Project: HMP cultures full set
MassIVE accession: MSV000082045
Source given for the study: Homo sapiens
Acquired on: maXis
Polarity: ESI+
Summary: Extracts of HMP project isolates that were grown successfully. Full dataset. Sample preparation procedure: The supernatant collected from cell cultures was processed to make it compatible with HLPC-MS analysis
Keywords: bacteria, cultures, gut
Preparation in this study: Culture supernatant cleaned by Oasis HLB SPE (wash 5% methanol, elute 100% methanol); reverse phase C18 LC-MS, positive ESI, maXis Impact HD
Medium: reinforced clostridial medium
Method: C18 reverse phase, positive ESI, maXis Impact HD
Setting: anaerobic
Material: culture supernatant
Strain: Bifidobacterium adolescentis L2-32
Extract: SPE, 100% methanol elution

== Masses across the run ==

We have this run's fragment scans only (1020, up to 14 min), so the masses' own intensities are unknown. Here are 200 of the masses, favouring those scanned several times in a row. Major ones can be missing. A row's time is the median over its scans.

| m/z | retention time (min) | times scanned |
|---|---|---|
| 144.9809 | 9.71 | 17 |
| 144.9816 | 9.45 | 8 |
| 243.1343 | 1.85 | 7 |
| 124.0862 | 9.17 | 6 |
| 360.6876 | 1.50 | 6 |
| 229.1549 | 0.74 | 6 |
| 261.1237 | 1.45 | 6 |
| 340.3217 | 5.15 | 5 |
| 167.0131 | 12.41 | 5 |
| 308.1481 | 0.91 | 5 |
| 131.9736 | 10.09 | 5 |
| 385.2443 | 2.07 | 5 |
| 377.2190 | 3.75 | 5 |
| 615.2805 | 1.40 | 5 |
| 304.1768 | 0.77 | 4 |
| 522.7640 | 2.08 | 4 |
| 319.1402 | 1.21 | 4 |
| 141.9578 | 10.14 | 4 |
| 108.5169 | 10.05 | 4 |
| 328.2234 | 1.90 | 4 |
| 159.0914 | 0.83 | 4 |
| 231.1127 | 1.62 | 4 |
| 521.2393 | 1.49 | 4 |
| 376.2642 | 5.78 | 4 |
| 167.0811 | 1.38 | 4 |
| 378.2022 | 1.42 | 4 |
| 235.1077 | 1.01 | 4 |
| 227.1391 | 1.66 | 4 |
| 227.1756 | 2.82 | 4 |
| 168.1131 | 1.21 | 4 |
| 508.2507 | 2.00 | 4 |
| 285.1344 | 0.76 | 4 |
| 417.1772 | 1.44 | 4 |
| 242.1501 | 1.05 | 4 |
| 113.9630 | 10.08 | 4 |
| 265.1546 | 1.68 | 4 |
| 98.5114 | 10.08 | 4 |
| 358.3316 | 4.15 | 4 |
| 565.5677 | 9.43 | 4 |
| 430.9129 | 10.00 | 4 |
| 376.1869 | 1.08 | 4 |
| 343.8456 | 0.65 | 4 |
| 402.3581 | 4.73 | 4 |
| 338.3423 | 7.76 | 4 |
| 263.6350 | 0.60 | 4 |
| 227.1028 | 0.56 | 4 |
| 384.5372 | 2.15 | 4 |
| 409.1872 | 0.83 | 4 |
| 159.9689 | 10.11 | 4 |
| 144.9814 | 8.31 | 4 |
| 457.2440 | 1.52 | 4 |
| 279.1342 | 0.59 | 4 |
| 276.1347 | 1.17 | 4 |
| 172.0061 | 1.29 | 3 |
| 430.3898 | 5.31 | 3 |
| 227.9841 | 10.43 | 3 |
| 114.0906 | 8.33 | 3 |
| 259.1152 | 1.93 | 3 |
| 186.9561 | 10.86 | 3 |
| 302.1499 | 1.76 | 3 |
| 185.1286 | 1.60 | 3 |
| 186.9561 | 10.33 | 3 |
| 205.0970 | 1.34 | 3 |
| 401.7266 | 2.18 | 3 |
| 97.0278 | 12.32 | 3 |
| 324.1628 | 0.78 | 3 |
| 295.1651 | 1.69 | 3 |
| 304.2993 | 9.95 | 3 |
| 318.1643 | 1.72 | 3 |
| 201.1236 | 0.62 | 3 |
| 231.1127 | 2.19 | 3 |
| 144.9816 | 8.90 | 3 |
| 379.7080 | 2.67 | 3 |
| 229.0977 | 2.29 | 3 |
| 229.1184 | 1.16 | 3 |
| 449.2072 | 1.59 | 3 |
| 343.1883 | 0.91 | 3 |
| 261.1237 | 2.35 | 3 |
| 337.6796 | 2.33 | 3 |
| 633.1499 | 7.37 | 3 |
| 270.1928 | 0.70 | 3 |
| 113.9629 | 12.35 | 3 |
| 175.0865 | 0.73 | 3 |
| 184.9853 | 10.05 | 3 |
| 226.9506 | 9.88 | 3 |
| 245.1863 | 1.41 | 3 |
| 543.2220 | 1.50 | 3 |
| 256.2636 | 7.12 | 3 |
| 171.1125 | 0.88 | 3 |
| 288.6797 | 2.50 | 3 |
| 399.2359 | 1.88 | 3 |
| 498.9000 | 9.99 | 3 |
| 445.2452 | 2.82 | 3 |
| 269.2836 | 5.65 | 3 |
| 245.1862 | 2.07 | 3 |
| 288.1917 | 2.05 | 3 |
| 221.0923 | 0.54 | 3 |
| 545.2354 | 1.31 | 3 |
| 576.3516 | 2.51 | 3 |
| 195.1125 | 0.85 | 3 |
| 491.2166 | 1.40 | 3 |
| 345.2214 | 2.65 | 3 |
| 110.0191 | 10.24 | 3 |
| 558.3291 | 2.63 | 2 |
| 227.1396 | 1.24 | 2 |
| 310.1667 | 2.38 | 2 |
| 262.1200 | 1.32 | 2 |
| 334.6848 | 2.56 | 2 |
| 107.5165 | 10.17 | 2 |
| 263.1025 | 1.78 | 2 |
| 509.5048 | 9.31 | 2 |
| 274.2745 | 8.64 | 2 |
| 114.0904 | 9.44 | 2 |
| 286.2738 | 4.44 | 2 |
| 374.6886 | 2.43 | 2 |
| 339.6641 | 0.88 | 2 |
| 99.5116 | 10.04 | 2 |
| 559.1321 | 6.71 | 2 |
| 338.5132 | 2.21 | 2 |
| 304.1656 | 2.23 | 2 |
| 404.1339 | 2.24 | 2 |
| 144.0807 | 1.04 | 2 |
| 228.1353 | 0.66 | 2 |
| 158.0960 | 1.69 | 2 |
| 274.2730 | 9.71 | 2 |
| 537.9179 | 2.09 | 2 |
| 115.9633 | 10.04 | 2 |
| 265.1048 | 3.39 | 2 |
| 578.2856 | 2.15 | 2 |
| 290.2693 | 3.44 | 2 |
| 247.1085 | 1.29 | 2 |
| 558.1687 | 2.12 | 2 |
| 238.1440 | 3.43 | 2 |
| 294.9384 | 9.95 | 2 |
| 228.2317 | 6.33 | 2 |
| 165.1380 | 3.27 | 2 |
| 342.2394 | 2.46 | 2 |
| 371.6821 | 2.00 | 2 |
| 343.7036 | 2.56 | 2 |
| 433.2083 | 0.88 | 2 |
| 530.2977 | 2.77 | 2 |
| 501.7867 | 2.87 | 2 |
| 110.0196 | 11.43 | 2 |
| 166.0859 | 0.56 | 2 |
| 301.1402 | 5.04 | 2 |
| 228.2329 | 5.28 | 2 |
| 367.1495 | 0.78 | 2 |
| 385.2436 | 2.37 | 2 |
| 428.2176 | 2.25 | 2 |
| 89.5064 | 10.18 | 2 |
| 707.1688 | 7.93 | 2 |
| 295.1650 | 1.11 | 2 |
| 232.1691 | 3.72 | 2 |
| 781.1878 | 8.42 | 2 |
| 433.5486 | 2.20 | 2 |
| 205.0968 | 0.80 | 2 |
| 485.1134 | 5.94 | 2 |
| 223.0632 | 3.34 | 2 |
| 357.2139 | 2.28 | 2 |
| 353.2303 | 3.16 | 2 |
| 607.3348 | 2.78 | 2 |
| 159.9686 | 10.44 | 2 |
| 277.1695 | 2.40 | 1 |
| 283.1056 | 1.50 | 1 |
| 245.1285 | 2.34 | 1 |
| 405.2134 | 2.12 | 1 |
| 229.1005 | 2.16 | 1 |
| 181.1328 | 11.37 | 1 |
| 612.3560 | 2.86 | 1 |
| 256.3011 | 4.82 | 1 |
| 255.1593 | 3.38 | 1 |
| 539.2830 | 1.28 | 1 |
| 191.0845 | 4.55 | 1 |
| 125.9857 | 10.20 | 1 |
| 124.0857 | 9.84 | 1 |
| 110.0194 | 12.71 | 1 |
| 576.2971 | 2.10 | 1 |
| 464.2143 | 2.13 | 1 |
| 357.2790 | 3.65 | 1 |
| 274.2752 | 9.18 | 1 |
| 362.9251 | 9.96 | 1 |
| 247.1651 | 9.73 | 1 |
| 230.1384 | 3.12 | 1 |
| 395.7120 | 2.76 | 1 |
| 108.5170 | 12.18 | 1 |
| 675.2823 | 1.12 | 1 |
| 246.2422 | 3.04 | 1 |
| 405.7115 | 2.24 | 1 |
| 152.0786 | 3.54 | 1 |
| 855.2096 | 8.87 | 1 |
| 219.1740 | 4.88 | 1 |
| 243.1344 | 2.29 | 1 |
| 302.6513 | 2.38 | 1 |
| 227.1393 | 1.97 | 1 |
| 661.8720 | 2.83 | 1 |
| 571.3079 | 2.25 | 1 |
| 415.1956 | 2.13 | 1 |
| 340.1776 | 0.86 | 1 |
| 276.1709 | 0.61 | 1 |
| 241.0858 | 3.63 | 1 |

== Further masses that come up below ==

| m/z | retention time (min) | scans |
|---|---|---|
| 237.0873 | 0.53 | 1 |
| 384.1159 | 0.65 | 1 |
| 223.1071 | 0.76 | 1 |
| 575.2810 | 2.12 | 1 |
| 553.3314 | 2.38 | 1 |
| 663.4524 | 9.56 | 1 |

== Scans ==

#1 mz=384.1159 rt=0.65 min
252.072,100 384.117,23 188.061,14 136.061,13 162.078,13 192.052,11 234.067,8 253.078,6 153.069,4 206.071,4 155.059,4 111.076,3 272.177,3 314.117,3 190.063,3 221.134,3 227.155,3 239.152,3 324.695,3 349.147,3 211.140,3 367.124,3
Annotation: C14H17N5O8, [M+H]+: S-N6-succinyladenosine or an isomer (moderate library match). c12ncnc(NC(CC(=O)O)C(=O)O)c1ncn2C1OC(CO)C(O)C1O. (Nucleosides, nucleotides, and analogues > Purine nucleosides).
Annotated peaks: 192.052 C7H6N5O2+ | 206.071 C13H8N3+ | 252.072 C9H10N5O4+ | 384.117 precursor

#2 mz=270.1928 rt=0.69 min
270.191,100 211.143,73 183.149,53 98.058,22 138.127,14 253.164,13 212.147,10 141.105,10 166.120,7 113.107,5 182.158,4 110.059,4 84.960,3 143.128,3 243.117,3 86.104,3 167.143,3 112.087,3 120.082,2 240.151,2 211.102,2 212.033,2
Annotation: [M+H]+ of C12H23N5O2; a weak lead is cyclo(L-Leu-Arg), CC(C)CC1NC(=O)C(CCCNC(=N)N)NC1=O or something close to it. Confidence 0.61. Class: Carboxylic acids and derivatives.
Annotated peaks: 110.059 C6H8NO+ | 113.107 C6H13N2+ | 138.127 C9H16N+ | 143.128 C6H15N4+ | 166.120 C8H14N4+• | 183.149 C10H19N2O+ | 211.143 C11H19N2O2+ | 253.164 C12H21N4O2+ | 270.191 precursor

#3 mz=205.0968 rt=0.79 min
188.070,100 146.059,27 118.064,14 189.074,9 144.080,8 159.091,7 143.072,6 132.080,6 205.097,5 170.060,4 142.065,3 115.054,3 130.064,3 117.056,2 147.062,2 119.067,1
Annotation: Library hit: Tryptophan; C11H12N2O2; [M+H]+; NC(Cc1c[nH]c2ccccc12)C(=O)O. Could also be O=C(O)CNCc1c[nH]c2ccccc12. Class: Organoheterocyclic compounds / Indoles and derivatives.
Annotated peaks: 115.054 C9H7+ | 118.064 C8H8N+ | 130.064 C9H8N+ | 132.080 C9H10N+ | 142.065 C10H8N+ | 144.080 C10H10N+ | 146.059 C9H8NO+ | 159.091 C10H11N2+ | 170.060 C11H8NO+ | 188.070 C11H10NO2+ | 205.097 precursor

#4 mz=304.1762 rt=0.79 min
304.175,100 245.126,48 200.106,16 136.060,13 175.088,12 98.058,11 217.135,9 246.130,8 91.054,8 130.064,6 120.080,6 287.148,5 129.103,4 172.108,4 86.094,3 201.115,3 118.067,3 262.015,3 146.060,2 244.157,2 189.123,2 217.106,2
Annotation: Likely N=C(N)NCCCC1NC(=O)C(Cc2ccccc2)NC1=O or a close isomer (C15H21N5O2, [M+H]+). Confidence 0.76. Class: Carboxylic acids and derivatives.
Annotated peaks: 91.054 C7H7+ | 120.080 C8H10N+ | 129.103 C6H13N2O+ | 130.064 C9H8N+ | 146.060 C9H8NO+ | 172.108 C7H14N3O2+ | 200.106 C13H14NO+ | 287.148 C15H19N4O2+ | 304.175 precursor

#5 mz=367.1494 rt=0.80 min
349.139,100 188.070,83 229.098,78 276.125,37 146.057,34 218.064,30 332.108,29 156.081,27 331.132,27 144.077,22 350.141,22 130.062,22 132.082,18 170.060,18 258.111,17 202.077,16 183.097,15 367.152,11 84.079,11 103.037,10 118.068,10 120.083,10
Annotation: Likely 1-beta-D-Glucopyranosyl-L-tryptophan, NC(Cc1cn(C2OC(CO)C(O)C(O)C2O)c2ccccc12)C(=O)O or a close isomer (C17H22N2O7, [M+H]+). Confidence 0.82.
Annotated peaks: 156.081 C11H10N+ | 170.060 C11H8NO+ | 183.097 C5H15N2O5+ | 188.070 C11H10NO2+ | 202.077 C16H10+• | 218.064 C8H12NO6+ | 229.098 C13H13N2O2+ | 258.111 C15H16NO3+ | 349.139 C17H21N2O6+ | 367.152 precursor

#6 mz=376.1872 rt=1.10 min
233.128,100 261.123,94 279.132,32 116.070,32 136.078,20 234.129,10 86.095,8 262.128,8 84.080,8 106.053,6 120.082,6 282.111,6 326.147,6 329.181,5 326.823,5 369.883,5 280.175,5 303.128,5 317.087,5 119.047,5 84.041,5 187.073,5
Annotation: Likely Pro-Tyr-Pro, O=C(NC(Cc1ccc(O)cc1)C(=O)N1CCCC1C(=O)O)C1CCCN1 or a close isomer (C19H25N3O5, [M+H]+). Confidence 0.71.
Annotated peaks: 84.080 C5H10N+ | 116.070 C5H10NO2+ | 233.128 C13H17N2O2+ | 261.123 C14H17N2O3+ | 279.132 C14H19N2O4+ | 282.111 C17H16NO3+ | 326.147 C18H20N3O3+

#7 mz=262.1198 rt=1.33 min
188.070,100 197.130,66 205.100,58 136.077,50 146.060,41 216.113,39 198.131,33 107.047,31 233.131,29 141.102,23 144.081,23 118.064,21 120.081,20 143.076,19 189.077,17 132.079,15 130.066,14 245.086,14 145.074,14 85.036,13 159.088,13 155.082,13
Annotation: [M+H]+ of C13H15N3O3; a weak lead is Glycyl-tryptophan, NCC(=O)NC(Cc1c[nH]c2ccccc12)C(=O)O or something close to it. Confidence 0.62. Class: Carboxylic acids and derivatives.
Annotated peaks: 107.047 C5H5N3+• | 118.064 C8H8N+ | 120.081 C8H10N+ | 130.066 C9H8N+ | 132.079 C9H10N+ | 141.102 C7H13N2O+ | 144.081 C10H10N+ | 145.074 C9H9N2+ | 146.060 C9H8NO+ | 155.082 C7H11N2O2+ | 188.070 C11H10NO2+ | 189.077 C11H11NO2+• | 216.113 C12H14N3O+

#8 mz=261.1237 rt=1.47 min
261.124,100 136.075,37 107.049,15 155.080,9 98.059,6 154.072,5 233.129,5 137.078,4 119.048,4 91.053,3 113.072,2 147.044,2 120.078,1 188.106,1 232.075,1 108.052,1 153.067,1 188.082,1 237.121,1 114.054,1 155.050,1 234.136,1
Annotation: Level 3: C14H16N2O3 | [M+H]+ | cyclo(tyrosyl-prolyl) or isomer | N12CCCC1C(O)=NC(Cc1ccc(O)cc1)C2=O.
Annotated peaks: 91.053 C7H7+ | 98.059 C5H8NO+ | 107.049 C7H7O+ | 114.054 C5H8NO2+ | 119.048 C8H7O+ | 136.075 C8H10NO+ | 147.044 C9H7O2+ | 153.067 C7H9N2O2+ | 154.072 C7H10N2O2+• | 155.080 C7H11N2O2+ | 188.106 C12H14NO+ | 233.129 C13H17N2O2+ | 261.124 precursor

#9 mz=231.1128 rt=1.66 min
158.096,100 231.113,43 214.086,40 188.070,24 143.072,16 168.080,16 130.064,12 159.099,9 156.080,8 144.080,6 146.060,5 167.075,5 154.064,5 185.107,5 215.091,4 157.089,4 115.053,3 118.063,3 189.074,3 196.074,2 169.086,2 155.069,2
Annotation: Level 2: Tetrahydroharman-3-carboxylic acid | C13H14N2O2 | [M+H]+ | CC1NC(C(=O)O)Cc2c1[nH]c1ccccc21.
Annotated peaks: 115.053 C9H7+ | 130.064 C9H8N+ indolylmethyl (quinolinium) | 143.072 C10H9N+• | 144.080 C10H10N+ | 146.060 C9H8NO+ | 154.064 C11H8N+ | 156.080 C11H10N+ | 158.096 C11H12N+ | 168.080 C12H10N+ | 185.107 C12H13N2+ | 188.070 C11H10NO2+ | 196.074 C13H10NO+ | 214.086 C13H12NO2+ | 231.113 precursor

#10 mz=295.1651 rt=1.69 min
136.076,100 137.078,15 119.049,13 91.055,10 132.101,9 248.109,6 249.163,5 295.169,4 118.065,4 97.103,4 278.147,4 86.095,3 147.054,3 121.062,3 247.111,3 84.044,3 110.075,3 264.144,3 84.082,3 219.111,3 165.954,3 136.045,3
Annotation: [M+H]+ of C15H22N2O4: H-Tyr-Leu-OH, CC(C)CC(NC(=O)C(N)Cc1ccc(O)cc1)C(=O)O, or an isomer much like it. Confidence 0.90. Class: Carboxylic acids and derivatives.
Possible structures for C15H22N2O4 [M+H]+ (probability): H-Tyr-Leu-OH, CC(C)CC(NC(=O)C(N)Cc1ccc(O)cc1)C(=O)O (38%) | H-Tyr-Ile-OH, CCC(C)C(NC(=O)C(N)Cc1ccc(O)cc1)C(=O)O (9%) | none of these (53%)
Annotated peaks: 91.055 C7H7+ | 119.049 C8H7O+ | 132.101 C6H14NO2+ | 136.076 C8H10NO+

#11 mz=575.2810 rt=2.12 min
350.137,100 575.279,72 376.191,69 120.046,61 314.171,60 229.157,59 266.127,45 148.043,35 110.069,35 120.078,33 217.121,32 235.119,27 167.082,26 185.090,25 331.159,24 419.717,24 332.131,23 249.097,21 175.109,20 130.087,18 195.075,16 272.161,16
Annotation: [M+H]+ of C27H38N6O8; a weak lead is NC(=O)CCC(NC(=O)C1CCCN1C(=O)C1CCCN1C(=O)C(N)Cc1ccccc1)C(=O)NC(CO)C(=O)O or something close to it. Confidence 0.68. Class: Polypeptides. A better scan would help confirm this.
Annotated peaks: 130.087 C6H12NO2+ | 167.082 C8H11N2O2+ | 175.109 C10H13N3+• | 195.075 C9H11N2O3+ | 235.119 C11H15N4O2+ | 314.171 C14H24N3O5+ | 331.159 C13H23N4O6+ | 350.137 C21H20NO4+ | 376.191 C24H26NO3+ | 575.279 precursor

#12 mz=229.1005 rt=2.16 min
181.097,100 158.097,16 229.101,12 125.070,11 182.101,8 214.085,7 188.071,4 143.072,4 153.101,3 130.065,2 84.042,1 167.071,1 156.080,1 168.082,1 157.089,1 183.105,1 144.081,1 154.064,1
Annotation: [M+H]+ of C10H16N2O2S; a weak lead is cyclo(methionylpropyl), CSCCC1NC(=O)C2CCCN2C1=O or something close to it. Confidence 0.64. Class: Carboxylic acids and derivatives.
Annotated peaks: 125.070 C6H9N2O+ | 181.097 C9H13N2O2+ | 229.101 precursor

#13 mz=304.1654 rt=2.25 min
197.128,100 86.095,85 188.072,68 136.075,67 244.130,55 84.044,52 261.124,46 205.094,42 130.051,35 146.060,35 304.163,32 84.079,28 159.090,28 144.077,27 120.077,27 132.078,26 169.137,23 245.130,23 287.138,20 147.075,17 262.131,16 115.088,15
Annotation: Likely Val-trp, CC(C)C(N)C(=O)NC(Cc1c[nH]c2ccccc12)C(=O)O or a close isomer (C16H21N3O3, [M+H]+). Confidence 0.76. Class: Carboxylic acids and derivatives.
Possible structures for C16H21N3O3 [M+H]+ (probability): Val-trp, CC(C)C(N)C(=O)NC(Cc1c[nH]c2ccccc12)C(=O)O (18%) | 2-(2-aminopentanoylamino)-3-(1H-indol-3-yl)propanoic acid, CCCC(N)C(=O)NC(Cc1c[nH]c2ccccc12)C(=O)O (9%) | tryptophylvaline, CC(C)C(NC(=O)C(N)Cc1c[nH]c2ccccc12)C(=O)O (4%) | none of these (69%)
Annotated peaks: 84.044 C4H6NO+ | 86.095 C5H12N+ | 120.077 C3H10N3O2+ | 136.075 C8H10NO+ | 144.077 C5H10N3O2+ | 146.060 C9H8NO+ | 147.075 C5H11N2O3+ | 159.090 C10H11N2+ | 197.128 C10H17N2O2+ | 261.124 C14H17N2O3+ | 262.131 C14H18N2O3+• | 287.138 C16H19N2O3+ | 304.163 precursor

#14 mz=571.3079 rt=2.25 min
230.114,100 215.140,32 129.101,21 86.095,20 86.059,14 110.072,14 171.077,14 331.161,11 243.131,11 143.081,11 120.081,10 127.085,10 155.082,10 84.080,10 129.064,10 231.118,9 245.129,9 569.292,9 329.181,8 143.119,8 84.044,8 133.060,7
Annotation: [M+H]+ of C25H42N6O9; a weak lead is CCC(C)C(NC(=O)C(N)CCC(=O)O)C(=O)NC(C(=O)N1CCCC1C(=O)NC(CC(N)=O)C(=O)O)C(C)C or something close to it. Confidence 0.51.
Possible structures for C25H42N6O9 [M+H]+ (probability): CCC(C)C(NC(=O)C(N)CCC(=O)O)C(=O)NC(C(=O)N1CCCC1C(=O)NC(CC(N)=O)C(=O)O)C(C)C (12%) | none of these (88%)
Annotated peaks: 84.044 C4H6NO+ | 84.080 C5H10N+ | 86.059 C4H8NO+ | 86.095 C5H12N+ | 120.081 C8H10N+ | 133.060 C4H9N2O3+ | 143.081 C6H11N2O2+ | 155.082 C7H11N2O2+ | 171.077 C7H11N2O3+ | 215.140 C13H17N3+• | 230.114 C9H16N3O4+ | 243.131 C6H19N4O6+ | 245.129 C14H17N2O2+ | 331.161 C13H23N4O6+

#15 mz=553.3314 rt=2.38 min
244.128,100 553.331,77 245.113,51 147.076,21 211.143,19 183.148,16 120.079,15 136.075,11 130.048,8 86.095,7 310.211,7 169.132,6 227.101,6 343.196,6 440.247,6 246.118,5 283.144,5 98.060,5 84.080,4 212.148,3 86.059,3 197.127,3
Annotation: [M+H]+ of C26H44N6O7; a weak lead is CC(C)CC(N)C(=O)N1CCCC1C(=O)NC(C(=O)N1CCCC1C(=O)NC(CCC(N)=O)C(=O)O)C(C)C or something close to it. Confidence 0.58.
Annotated peaks: 86.095 C5H12N+ | 98.060 C5H8NO+ | 120.079 C8H10N+ | 136.075 C8H10NO+ | 147.076 C5H11N2O3+ | 169.132 C9H17N2O+ | 183.148 C10H19N2O+ | 211.143 C11H19N2O2+ | 227.101 C10H15N2O4+ | 244.128 C10H18N3O4+ | 283.144 C17H19N2O2+ | 310.211 C16H28N3O3+ | 343.196 C15H27N4O5+ | 440.247 C20H34N5O6+ | 553.331 precursor

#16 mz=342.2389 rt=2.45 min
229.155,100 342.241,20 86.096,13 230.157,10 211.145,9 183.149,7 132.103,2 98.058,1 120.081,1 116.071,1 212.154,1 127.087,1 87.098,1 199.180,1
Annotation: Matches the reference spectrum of diprotin A. Formula C17H31N3O4, ion [M+H]+, structure CCC(C)C(N)C(=O)N1CCCC1C(=O)NC(C(=O)O)C(C)CC. No standard was run, so an isomer is possible. (Carboxylic acids and derivatives).
Annotated peaks: 86.096 C5H12N+ | 132.103 C6H14NO2+ | 183.149 C10H19N2O+ | 211.145 C11H19N2O2+ | 229.155 C11H21N2O3+ | 342.241 precursor

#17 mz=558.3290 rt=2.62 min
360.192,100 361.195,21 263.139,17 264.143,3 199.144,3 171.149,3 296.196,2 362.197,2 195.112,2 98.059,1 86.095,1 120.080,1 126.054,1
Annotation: Likely CC(C)C(N)C(=O)NC(C(=O)N1CCCC1C(=O)N1CCCC1C(=O)NC(Cc1ccccc1)C(=O)O)C(C)C or a close isomer (C29H43N5O6, [M+H]+). Confidence 0.78. Class: Polypeptides.
Annotated peaks: 263.139 C14H19N2O3+ | 360.192 C19H26N3O4+

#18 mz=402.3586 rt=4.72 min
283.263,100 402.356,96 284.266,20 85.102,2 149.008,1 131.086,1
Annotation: Likely 2-hexadecanoyloxyethyl-bis(2-hydroxyethyl)-methylazanium, CCCCCCCCCCCCCCCC(=O)OCC[N+](C)(CCO)CCO or a close isomer (C23H48NO4, [M]+). Confidence 0.70.
Annotated peaks: 283.263 C18H35O2+ | 402.356 precursor

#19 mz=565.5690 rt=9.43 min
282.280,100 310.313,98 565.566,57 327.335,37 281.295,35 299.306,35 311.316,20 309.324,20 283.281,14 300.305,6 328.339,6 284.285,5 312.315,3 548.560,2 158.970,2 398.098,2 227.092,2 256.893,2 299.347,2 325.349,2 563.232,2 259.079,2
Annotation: Likely N-[2-(hexadecanoylamino)ethyl]octadecanamide, CCCCCCCCCCCCCCCCCC(=O)NCCNC(=O)CCCCCCCCCCCCCCC or a close isomer (C36H72N2O2, [M+H]+). Confidence 0.73. Class: Fatty Acyls.
Annotated peaks: 281.295 C18H37N2+ | 282.280 C18H36NO+ | 299.306 C18H39N2O+ | 309.324 C20H41N2+ | 327.335 C20H43N2O+ | 565.566 precursor

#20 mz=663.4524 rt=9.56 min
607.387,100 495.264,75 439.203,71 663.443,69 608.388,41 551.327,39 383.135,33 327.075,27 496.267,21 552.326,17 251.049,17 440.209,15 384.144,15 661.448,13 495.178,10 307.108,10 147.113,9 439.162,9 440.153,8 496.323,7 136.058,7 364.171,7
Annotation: [M+H]+ of C42H63O4P. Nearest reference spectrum Tris(2,4-di-tert-butylphenyl)phosphate, CC(C)(C)c1ccc(OP(=O)(Oc2ccc(C(C)(C)C)cc2C(C)(C)C)Oc2ccc(C(C)(C)C)cc2C(C)(C)C)c(C(C)(C)C)c1; the fit is partial, so an isomer is as likely. Belongs to Organic phosphoric acids and derivatives.
Annotated peaks: 327.075 C18H16O4P+ | 384.144 C22H25O4P+• | 439.203 C26H32O4P+ | 440.209 C26H33O4P+• | 495.264 C30H40O4P+ | 551.327 C34H48O4P+ | 607.387 C38H56O4P+

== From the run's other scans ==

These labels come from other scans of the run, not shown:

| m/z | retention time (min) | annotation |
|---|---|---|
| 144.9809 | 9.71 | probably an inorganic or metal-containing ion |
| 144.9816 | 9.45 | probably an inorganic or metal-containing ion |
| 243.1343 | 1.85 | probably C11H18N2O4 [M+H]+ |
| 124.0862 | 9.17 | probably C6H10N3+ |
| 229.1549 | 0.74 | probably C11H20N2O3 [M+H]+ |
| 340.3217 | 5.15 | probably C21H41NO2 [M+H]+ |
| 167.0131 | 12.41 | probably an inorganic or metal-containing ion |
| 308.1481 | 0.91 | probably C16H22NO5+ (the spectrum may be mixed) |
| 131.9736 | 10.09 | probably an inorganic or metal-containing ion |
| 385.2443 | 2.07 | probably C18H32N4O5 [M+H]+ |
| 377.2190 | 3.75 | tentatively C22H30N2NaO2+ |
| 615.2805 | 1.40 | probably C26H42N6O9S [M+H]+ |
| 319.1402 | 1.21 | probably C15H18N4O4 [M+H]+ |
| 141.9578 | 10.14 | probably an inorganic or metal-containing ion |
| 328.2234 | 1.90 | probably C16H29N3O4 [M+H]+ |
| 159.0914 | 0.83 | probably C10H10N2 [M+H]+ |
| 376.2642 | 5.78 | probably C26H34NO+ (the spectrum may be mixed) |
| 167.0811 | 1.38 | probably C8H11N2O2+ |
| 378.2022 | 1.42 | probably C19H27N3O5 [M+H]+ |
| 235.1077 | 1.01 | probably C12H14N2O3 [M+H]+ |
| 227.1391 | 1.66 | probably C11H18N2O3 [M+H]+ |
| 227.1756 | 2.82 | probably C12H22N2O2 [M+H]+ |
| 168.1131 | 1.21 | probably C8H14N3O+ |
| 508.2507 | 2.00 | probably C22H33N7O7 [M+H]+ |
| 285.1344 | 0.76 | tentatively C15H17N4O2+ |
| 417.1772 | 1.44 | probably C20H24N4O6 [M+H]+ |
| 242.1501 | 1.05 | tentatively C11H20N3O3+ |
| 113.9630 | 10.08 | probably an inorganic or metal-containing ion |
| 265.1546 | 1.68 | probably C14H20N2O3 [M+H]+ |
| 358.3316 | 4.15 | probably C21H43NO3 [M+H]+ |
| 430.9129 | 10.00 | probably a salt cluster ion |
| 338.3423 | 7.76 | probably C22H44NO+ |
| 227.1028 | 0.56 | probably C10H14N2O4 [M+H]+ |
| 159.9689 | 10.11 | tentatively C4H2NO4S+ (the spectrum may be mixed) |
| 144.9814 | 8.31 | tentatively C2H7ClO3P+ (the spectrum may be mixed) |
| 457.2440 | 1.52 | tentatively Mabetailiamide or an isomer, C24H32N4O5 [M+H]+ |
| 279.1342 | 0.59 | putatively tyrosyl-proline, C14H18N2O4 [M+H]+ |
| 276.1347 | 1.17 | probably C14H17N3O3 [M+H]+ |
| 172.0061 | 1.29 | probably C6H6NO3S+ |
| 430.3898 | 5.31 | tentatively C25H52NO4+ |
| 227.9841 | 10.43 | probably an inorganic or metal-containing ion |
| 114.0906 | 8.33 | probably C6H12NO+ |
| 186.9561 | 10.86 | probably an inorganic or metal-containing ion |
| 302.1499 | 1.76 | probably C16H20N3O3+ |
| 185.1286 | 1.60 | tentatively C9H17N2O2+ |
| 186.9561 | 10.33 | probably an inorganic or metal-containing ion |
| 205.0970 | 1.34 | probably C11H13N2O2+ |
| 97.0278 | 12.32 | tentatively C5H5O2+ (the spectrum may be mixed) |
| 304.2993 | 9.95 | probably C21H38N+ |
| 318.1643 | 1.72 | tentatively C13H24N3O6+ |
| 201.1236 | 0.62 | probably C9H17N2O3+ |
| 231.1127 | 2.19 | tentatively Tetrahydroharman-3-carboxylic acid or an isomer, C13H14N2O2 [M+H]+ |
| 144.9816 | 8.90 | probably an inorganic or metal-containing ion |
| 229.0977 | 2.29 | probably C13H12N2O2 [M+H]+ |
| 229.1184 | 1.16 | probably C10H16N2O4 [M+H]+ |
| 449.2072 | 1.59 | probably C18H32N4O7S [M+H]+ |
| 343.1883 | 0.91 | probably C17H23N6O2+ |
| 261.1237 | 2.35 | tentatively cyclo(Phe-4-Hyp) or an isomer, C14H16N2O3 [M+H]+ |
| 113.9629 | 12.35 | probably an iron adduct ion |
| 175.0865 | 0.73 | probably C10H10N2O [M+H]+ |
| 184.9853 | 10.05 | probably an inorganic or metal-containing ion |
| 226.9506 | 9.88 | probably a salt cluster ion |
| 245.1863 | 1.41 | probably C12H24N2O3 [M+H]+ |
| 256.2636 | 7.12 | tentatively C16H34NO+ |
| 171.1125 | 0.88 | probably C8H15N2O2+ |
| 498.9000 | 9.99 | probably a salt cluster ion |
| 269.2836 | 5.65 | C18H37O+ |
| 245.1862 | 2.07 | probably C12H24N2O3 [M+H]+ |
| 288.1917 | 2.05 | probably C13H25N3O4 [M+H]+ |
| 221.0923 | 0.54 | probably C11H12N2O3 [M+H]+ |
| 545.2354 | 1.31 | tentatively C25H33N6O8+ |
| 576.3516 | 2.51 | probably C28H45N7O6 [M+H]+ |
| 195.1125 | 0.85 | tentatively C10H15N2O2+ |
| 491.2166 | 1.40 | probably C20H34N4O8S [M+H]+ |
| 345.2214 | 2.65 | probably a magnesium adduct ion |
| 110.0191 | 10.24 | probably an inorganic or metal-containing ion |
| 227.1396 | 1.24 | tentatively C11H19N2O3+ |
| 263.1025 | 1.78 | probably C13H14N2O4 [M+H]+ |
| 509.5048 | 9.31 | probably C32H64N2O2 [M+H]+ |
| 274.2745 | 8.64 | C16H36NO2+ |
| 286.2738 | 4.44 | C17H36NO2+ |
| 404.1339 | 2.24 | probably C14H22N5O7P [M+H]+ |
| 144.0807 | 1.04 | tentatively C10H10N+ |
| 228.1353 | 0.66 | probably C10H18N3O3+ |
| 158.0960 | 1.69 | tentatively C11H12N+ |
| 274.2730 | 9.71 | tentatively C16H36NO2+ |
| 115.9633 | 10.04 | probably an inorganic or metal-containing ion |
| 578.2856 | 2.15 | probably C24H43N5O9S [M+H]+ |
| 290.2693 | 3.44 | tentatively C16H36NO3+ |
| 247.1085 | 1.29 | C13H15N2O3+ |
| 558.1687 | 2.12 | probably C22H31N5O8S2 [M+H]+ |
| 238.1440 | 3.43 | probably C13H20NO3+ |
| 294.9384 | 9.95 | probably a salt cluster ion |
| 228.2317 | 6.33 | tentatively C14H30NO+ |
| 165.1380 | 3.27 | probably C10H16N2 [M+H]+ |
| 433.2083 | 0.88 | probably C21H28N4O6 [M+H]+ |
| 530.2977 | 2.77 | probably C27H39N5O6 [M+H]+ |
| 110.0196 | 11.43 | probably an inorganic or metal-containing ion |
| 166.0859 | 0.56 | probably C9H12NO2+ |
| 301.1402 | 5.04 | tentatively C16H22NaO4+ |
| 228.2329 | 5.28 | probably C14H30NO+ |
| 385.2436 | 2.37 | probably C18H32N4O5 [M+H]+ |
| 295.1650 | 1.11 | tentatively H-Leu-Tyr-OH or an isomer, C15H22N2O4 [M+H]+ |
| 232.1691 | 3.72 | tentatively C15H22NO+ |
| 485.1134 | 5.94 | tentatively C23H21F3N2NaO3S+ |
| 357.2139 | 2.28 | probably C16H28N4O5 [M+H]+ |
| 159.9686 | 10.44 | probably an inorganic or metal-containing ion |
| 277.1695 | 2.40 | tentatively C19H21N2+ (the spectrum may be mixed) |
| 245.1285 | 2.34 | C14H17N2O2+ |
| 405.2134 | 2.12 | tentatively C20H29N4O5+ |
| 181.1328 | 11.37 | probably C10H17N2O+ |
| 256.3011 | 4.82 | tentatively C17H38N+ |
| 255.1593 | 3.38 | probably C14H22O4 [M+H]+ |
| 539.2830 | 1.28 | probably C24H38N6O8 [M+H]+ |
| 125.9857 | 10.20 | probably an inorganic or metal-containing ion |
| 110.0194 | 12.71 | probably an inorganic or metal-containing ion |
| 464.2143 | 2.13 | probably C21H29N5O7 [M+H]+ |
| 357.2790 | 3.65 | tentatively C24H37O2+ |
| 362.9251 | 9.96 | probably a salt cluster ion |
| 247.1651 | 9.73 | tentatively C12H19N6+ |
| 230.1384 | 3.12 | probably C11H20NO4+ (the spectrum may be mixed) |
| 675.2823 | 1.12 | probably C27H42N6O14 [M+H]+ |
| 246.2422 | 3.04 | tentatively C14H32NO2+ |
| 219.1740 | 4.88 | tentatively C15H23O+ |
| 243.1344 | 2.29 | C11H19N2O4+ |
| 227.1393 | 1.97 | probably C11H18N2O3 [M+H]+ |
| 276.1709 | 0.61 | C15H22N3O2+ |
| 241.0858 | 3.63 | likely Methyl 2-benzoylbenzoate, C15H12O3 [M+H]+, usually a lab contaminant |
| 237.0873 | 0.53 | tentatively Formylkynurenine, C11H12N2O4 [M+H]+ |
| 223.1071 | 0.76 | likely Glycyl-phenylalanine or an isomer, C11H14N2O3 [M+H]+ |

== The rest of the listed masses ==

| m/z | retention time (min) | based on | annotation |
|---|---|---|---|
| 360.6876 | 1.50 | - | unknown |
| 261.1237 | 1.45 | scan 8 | tentatively cyclo(tyrosyl-prolyl) or an isomer, C14H16N2O3 [M+H]+ |
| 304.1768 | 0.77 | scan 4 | likely N=C(N)NCCCC1NC(=O)C(Cc2ccccc2)NC1=O or an isomer, C15H21N5O2 [M+H]+ |
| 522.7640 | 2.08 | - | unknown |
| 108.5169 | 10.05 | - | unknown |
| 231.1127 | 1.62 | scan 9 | putatively Tetrahydroharman-3-carboxylic acid, C13H14N2O2 [M+H]+ |
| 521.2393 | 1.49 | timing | probably [2M+H]+ of the molecule that gives 261.1237 (tentatively cyclo(tyrosyl-prolyl) or an isomer) |
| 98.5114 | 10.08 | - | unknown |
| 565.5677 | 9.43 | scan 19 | likely N-[2-(hexadecanoylamino)ethyl]octadecanamide or an isomer, C36H72N2O2 [M+H]+, usually a lab contaminant |
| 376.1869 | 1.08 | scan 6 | likely Pro-Tyr-Pro or an isomer, C19H25N3O5 [M+H]+ |
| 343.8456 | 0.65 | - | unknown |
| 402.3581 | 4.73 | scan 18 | likely 2-hexadecanoyloxyethyl-bis(2-hydroxyethyl)-methylazanium or an isomer, C23H48NO4 [M]+, usually a lab contaminant |
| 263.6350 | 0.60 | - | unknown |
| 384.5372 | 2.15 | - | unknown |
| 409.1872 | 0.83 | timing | probably [2M+H]+ of the molecule that gives 205.0968 (putatively Tryptophan or an isomer) |
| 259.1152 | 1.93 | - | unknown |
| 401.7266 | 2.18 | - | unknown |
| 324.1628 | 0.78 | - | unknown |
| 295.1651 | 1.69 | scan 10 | H-Tyr-Leu-OH or an isomer, C15H22N2O4 [M+H]+ |
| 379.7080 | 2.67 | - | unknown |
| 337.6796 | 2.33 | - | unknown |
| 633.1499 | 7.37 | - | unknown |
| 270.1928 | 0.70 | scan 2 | tentatively cyclo(L-Leu-Arg) or an isomer, C12H23N5O2 [M+H]+ |
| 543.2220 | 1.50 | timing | probably [2M+Na]+ of the molecule that gives 261.1237 (tentatively cyclo(tyrosyl-prolyl) or an isomer) |
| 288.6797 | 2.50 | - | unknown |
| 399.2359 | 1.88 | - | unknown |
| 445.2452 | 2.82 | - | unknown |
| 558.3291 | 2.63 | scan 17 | likely CC(C)C(N)C(=O)NC(C(=O)N1CCCC1C(=O)N1CCCC1C(=O)NC(Cc1ccccc1)C(=O)O)C(C)C or an isomer, C29H43N5O6 [M+H]+ |
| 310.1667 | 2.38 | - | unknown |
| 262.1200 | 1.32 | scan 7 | tentatively Glycyl-tryptophan or an isomer, C13H15N3O3 [M+H]+ |
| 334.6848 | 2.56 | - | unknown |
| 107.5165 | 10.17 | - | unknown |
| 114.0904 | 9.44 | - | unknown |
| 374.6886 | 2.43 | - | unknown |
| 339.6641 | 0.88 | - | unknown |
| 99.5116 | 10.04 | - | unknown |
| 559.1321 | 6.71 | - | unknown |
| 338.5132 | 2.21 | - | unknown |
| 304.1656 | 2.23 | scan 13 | likely Val-trp or an isomer, C16H21N3O3 [M+H]+ |
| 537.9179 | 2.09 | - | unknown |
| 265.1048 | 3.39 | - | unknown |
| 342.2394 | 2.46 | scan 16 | putatively diprotin A or an isomer, C17H31N3O4 [M+H]+ |
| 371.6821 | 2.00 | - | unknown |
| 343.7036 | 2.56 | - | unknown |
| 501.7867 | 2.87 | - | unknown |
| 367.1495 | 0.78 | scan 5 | likely 1-beta-D-Glucopyranosyl-L-tryptophan or an isomer, C17H22N2O7 [M+H]+ |
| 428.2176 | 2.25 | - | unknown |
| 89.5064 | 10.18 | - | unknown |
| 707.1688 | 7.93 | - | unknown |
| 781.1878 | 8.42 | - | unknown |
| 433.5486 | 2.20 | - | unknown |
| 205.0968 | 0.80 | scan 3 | putatively Tryptophan or an isomer, C11H12N2O2 [M+H]+ |
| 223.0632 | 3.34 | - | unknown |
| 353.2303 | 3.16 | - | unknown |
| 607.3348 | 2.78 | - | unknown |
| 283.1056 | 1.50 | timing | probably [M+Na]+ of the molecule that gives 261.1237 (tentatively cyclo(tyrosyl-prolyl) or an isomer) |
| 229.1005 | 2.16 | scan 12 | tentatively cyclo(methionylpropyl) or an isomer, C10H16N2O2S [M+H]+ |
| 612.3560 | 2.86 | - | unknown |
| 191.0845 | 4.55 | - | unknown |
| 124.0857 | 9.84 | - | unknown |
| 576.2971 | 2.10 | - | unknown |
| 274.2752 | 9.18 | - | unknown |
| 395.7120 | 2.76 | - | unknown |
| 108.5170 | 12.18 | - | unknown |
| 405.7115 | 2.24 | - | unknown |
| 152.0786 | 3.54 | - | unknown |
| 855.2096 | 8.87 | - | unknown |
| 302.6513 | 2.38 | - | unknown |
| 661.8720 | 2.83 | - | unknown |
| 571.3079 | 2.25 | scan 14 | tentatively CCC(C)C(NC(=O)C(N)CCC(=O)O)C(=O)NC(C(=O)N1CCCC1C(=O)NC(CC(N)=O)C(=O)O)C(C)C or an isomer, C25H42N6O9 [M+H]+ |
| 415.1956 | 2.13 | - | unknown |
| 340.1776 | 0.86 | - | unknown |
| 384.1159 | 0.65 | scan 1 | tentatively S-N6-succinyladenosine or an isomer, C14H17N5O8 [M+H]+ |
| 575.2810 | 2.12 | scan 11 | tentatively NC(=O)CCC(NC(=O)C1CCCN1C(=O)C1CCCN1C(=O)C(N)Cc1ccccc1)C(=O)NC(CO)C(=O)O or an isomer, C27H38N6O8 [M+H]+ |
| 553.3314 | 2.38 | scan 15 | tentatively CC(C)CC(N)C(=O)N1CCCC1C(=O)NC(C(=O)N1CCCC1C(=O)NC(CCC(N)=O)C(=O)O)C(C)C or an isomer, C26H44N6O7 [M+H]+ |
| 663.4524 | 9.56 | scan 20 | tentatively Tris(2,4-di-tert-butylphenyl)phosphate or an isomer, C42H63O4P [M+H]+, usually a lab contaminant |

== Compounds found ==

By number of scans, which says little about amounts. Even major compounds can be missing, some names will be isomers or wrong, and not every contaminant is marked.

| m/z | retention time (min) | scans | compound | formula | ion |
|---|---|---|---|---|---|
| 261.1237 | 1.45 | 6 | tentatively cyclo(tyrosyl-prolyl) or an isomer | C14H16N2O3 | [M+H]+ |
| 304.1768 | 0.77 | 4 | likely N=C(N)NCCCC1NC(=O)C(Cc2ccccc2)NC1=O or an isomer | C15H21N5O2 | [M+H]+ |
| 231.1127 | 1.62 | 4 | putatively Tetrahydroharman-3-carboxylic acid | C13H14N2O2 | [M+H]+ |
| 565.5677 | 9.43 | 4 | likely N-[2-(hexadecanoylamino)ethyl]octadecanamide or an isomer, usually a lab contaminant | C36H72N2O2 | [M+H]+ |
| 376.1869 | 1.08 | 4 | likely Pro-Tyr-Pro or an isomer | C19H25N3O5 | [M+H]+ |
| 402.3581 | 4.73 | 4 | likely 2-hexadecanoyloxyethyl-bis(2-hydroxyethyl)-methylazanium or an isomer, usually a lab contaminant | C23H48NO4 | [M]+ |
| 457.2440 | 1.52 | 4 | tentatively Mabetailiamide or an isomer | C24H32N4O5 | [M+H]+ |
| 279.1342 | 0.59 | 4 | putatively tyrosyl-proline | C14H18N2O4 | [M+H]+ |
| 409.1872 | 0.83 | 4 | putatively Tryptophan or an isomer | C11H12N2O2 | probably [2M+H]+ |
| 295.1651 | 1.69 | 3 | H-Tyr-Leu-OH or an isomer | C15H22N2O4 | [M+H]+ |
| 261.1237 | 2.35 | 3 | tentatively cyclo(Phe-4-Hyp) or an isomer | C14H16N2O3 | [M+H]+ |
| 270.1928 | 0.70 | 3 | tentatively cyclo(L-Leu-Arg) or an isomer | C12H23N5O2 | [M+H]+ |
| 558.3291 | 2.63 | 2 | likely CC(C)C(N)C(=O)NC(C(=O)N1CCCC1C(=O)N1CCCC1C(=O)NC(Cc1ccccc1)C(=O)O)C(C)C or an isomer | C29H43N5O6 | [M+H]+ |
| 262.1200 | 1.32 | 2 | tentatively Glycyl-tryptophan or an isomer | C13H15N3O3 | [M+H]+ |
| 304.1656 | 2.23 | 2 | likely Val-trp or an isomer | C16H21N3O3 | [M+H]+ |
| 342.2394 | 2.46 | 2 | putatively diprotin A or an isomer | C17H31N3O4 | [M+H]+ |
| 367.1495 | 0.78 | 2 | likely 1-beta-D-Glucopyranosyl-L-tryptophan or an isomer | C17H22N2O7 | [M+H]+ |
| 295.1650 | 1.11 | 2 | tentatively H-Leu-Tyr-OH or an isomer | C15H22N2O4 | [M+H]+ |
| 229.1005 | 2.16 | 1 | tentatively cyclo(methionylpropyl) or an isomer | C10H16N2O2S | [M+H]+ |
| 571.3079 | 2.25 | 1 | tentatively CCC(C)C(NC(=O)C(N)CCC(=O)O)C(=O)NC(C(=O)N1CCCC1C(=O)NC(CC(N)=O)C(=O)O)C(C)C or an isomer | C25H42N6O9 | [M+H]+ |
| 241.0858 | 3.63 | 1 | likely Methyl 2-benzoylbenzoate, usually a lab contaminant | C15H12O3 | [M+H]+ |
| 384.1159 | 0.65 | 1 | tentatively S-N6-succinyladenosine or an isomer | C14H17N5O8 | [M+H]+ |
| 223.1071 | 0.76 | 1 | likely Glycyl-phenylalanine or an isomer | C11H14N2O3 | [M+H]+ |
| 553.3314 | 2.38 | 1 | tentatively CC(C)CC(N)C(=O)N1CCCC1C(=O)NC(C(=O)N1CCCC1C(=O)NC(CCC(N)=O)C(=O)O)C(C)C or an isomer | C26H44N6O7 | [M+H]+ |
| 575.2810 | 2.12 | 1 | tentatively NC(=O)CCC(NC(=O)C1CCCN1C(=O)C1CCCN1C(=O)C(N)Cc1ccccc1)C(=O)NC(CO)C(=O)O or an isomer | C27H38N6O8 | [M+H]+ |
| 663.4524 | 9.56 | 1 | tentatively Tris(2,4-di-tert-butylphenyl)phosphate or an isomer, usually a lab contaminant | C42H63O4P | [M+H]+ |
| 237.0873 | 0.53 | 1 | tentatively Formylkynurenine | C11H12N2O4 | [M+H]+ |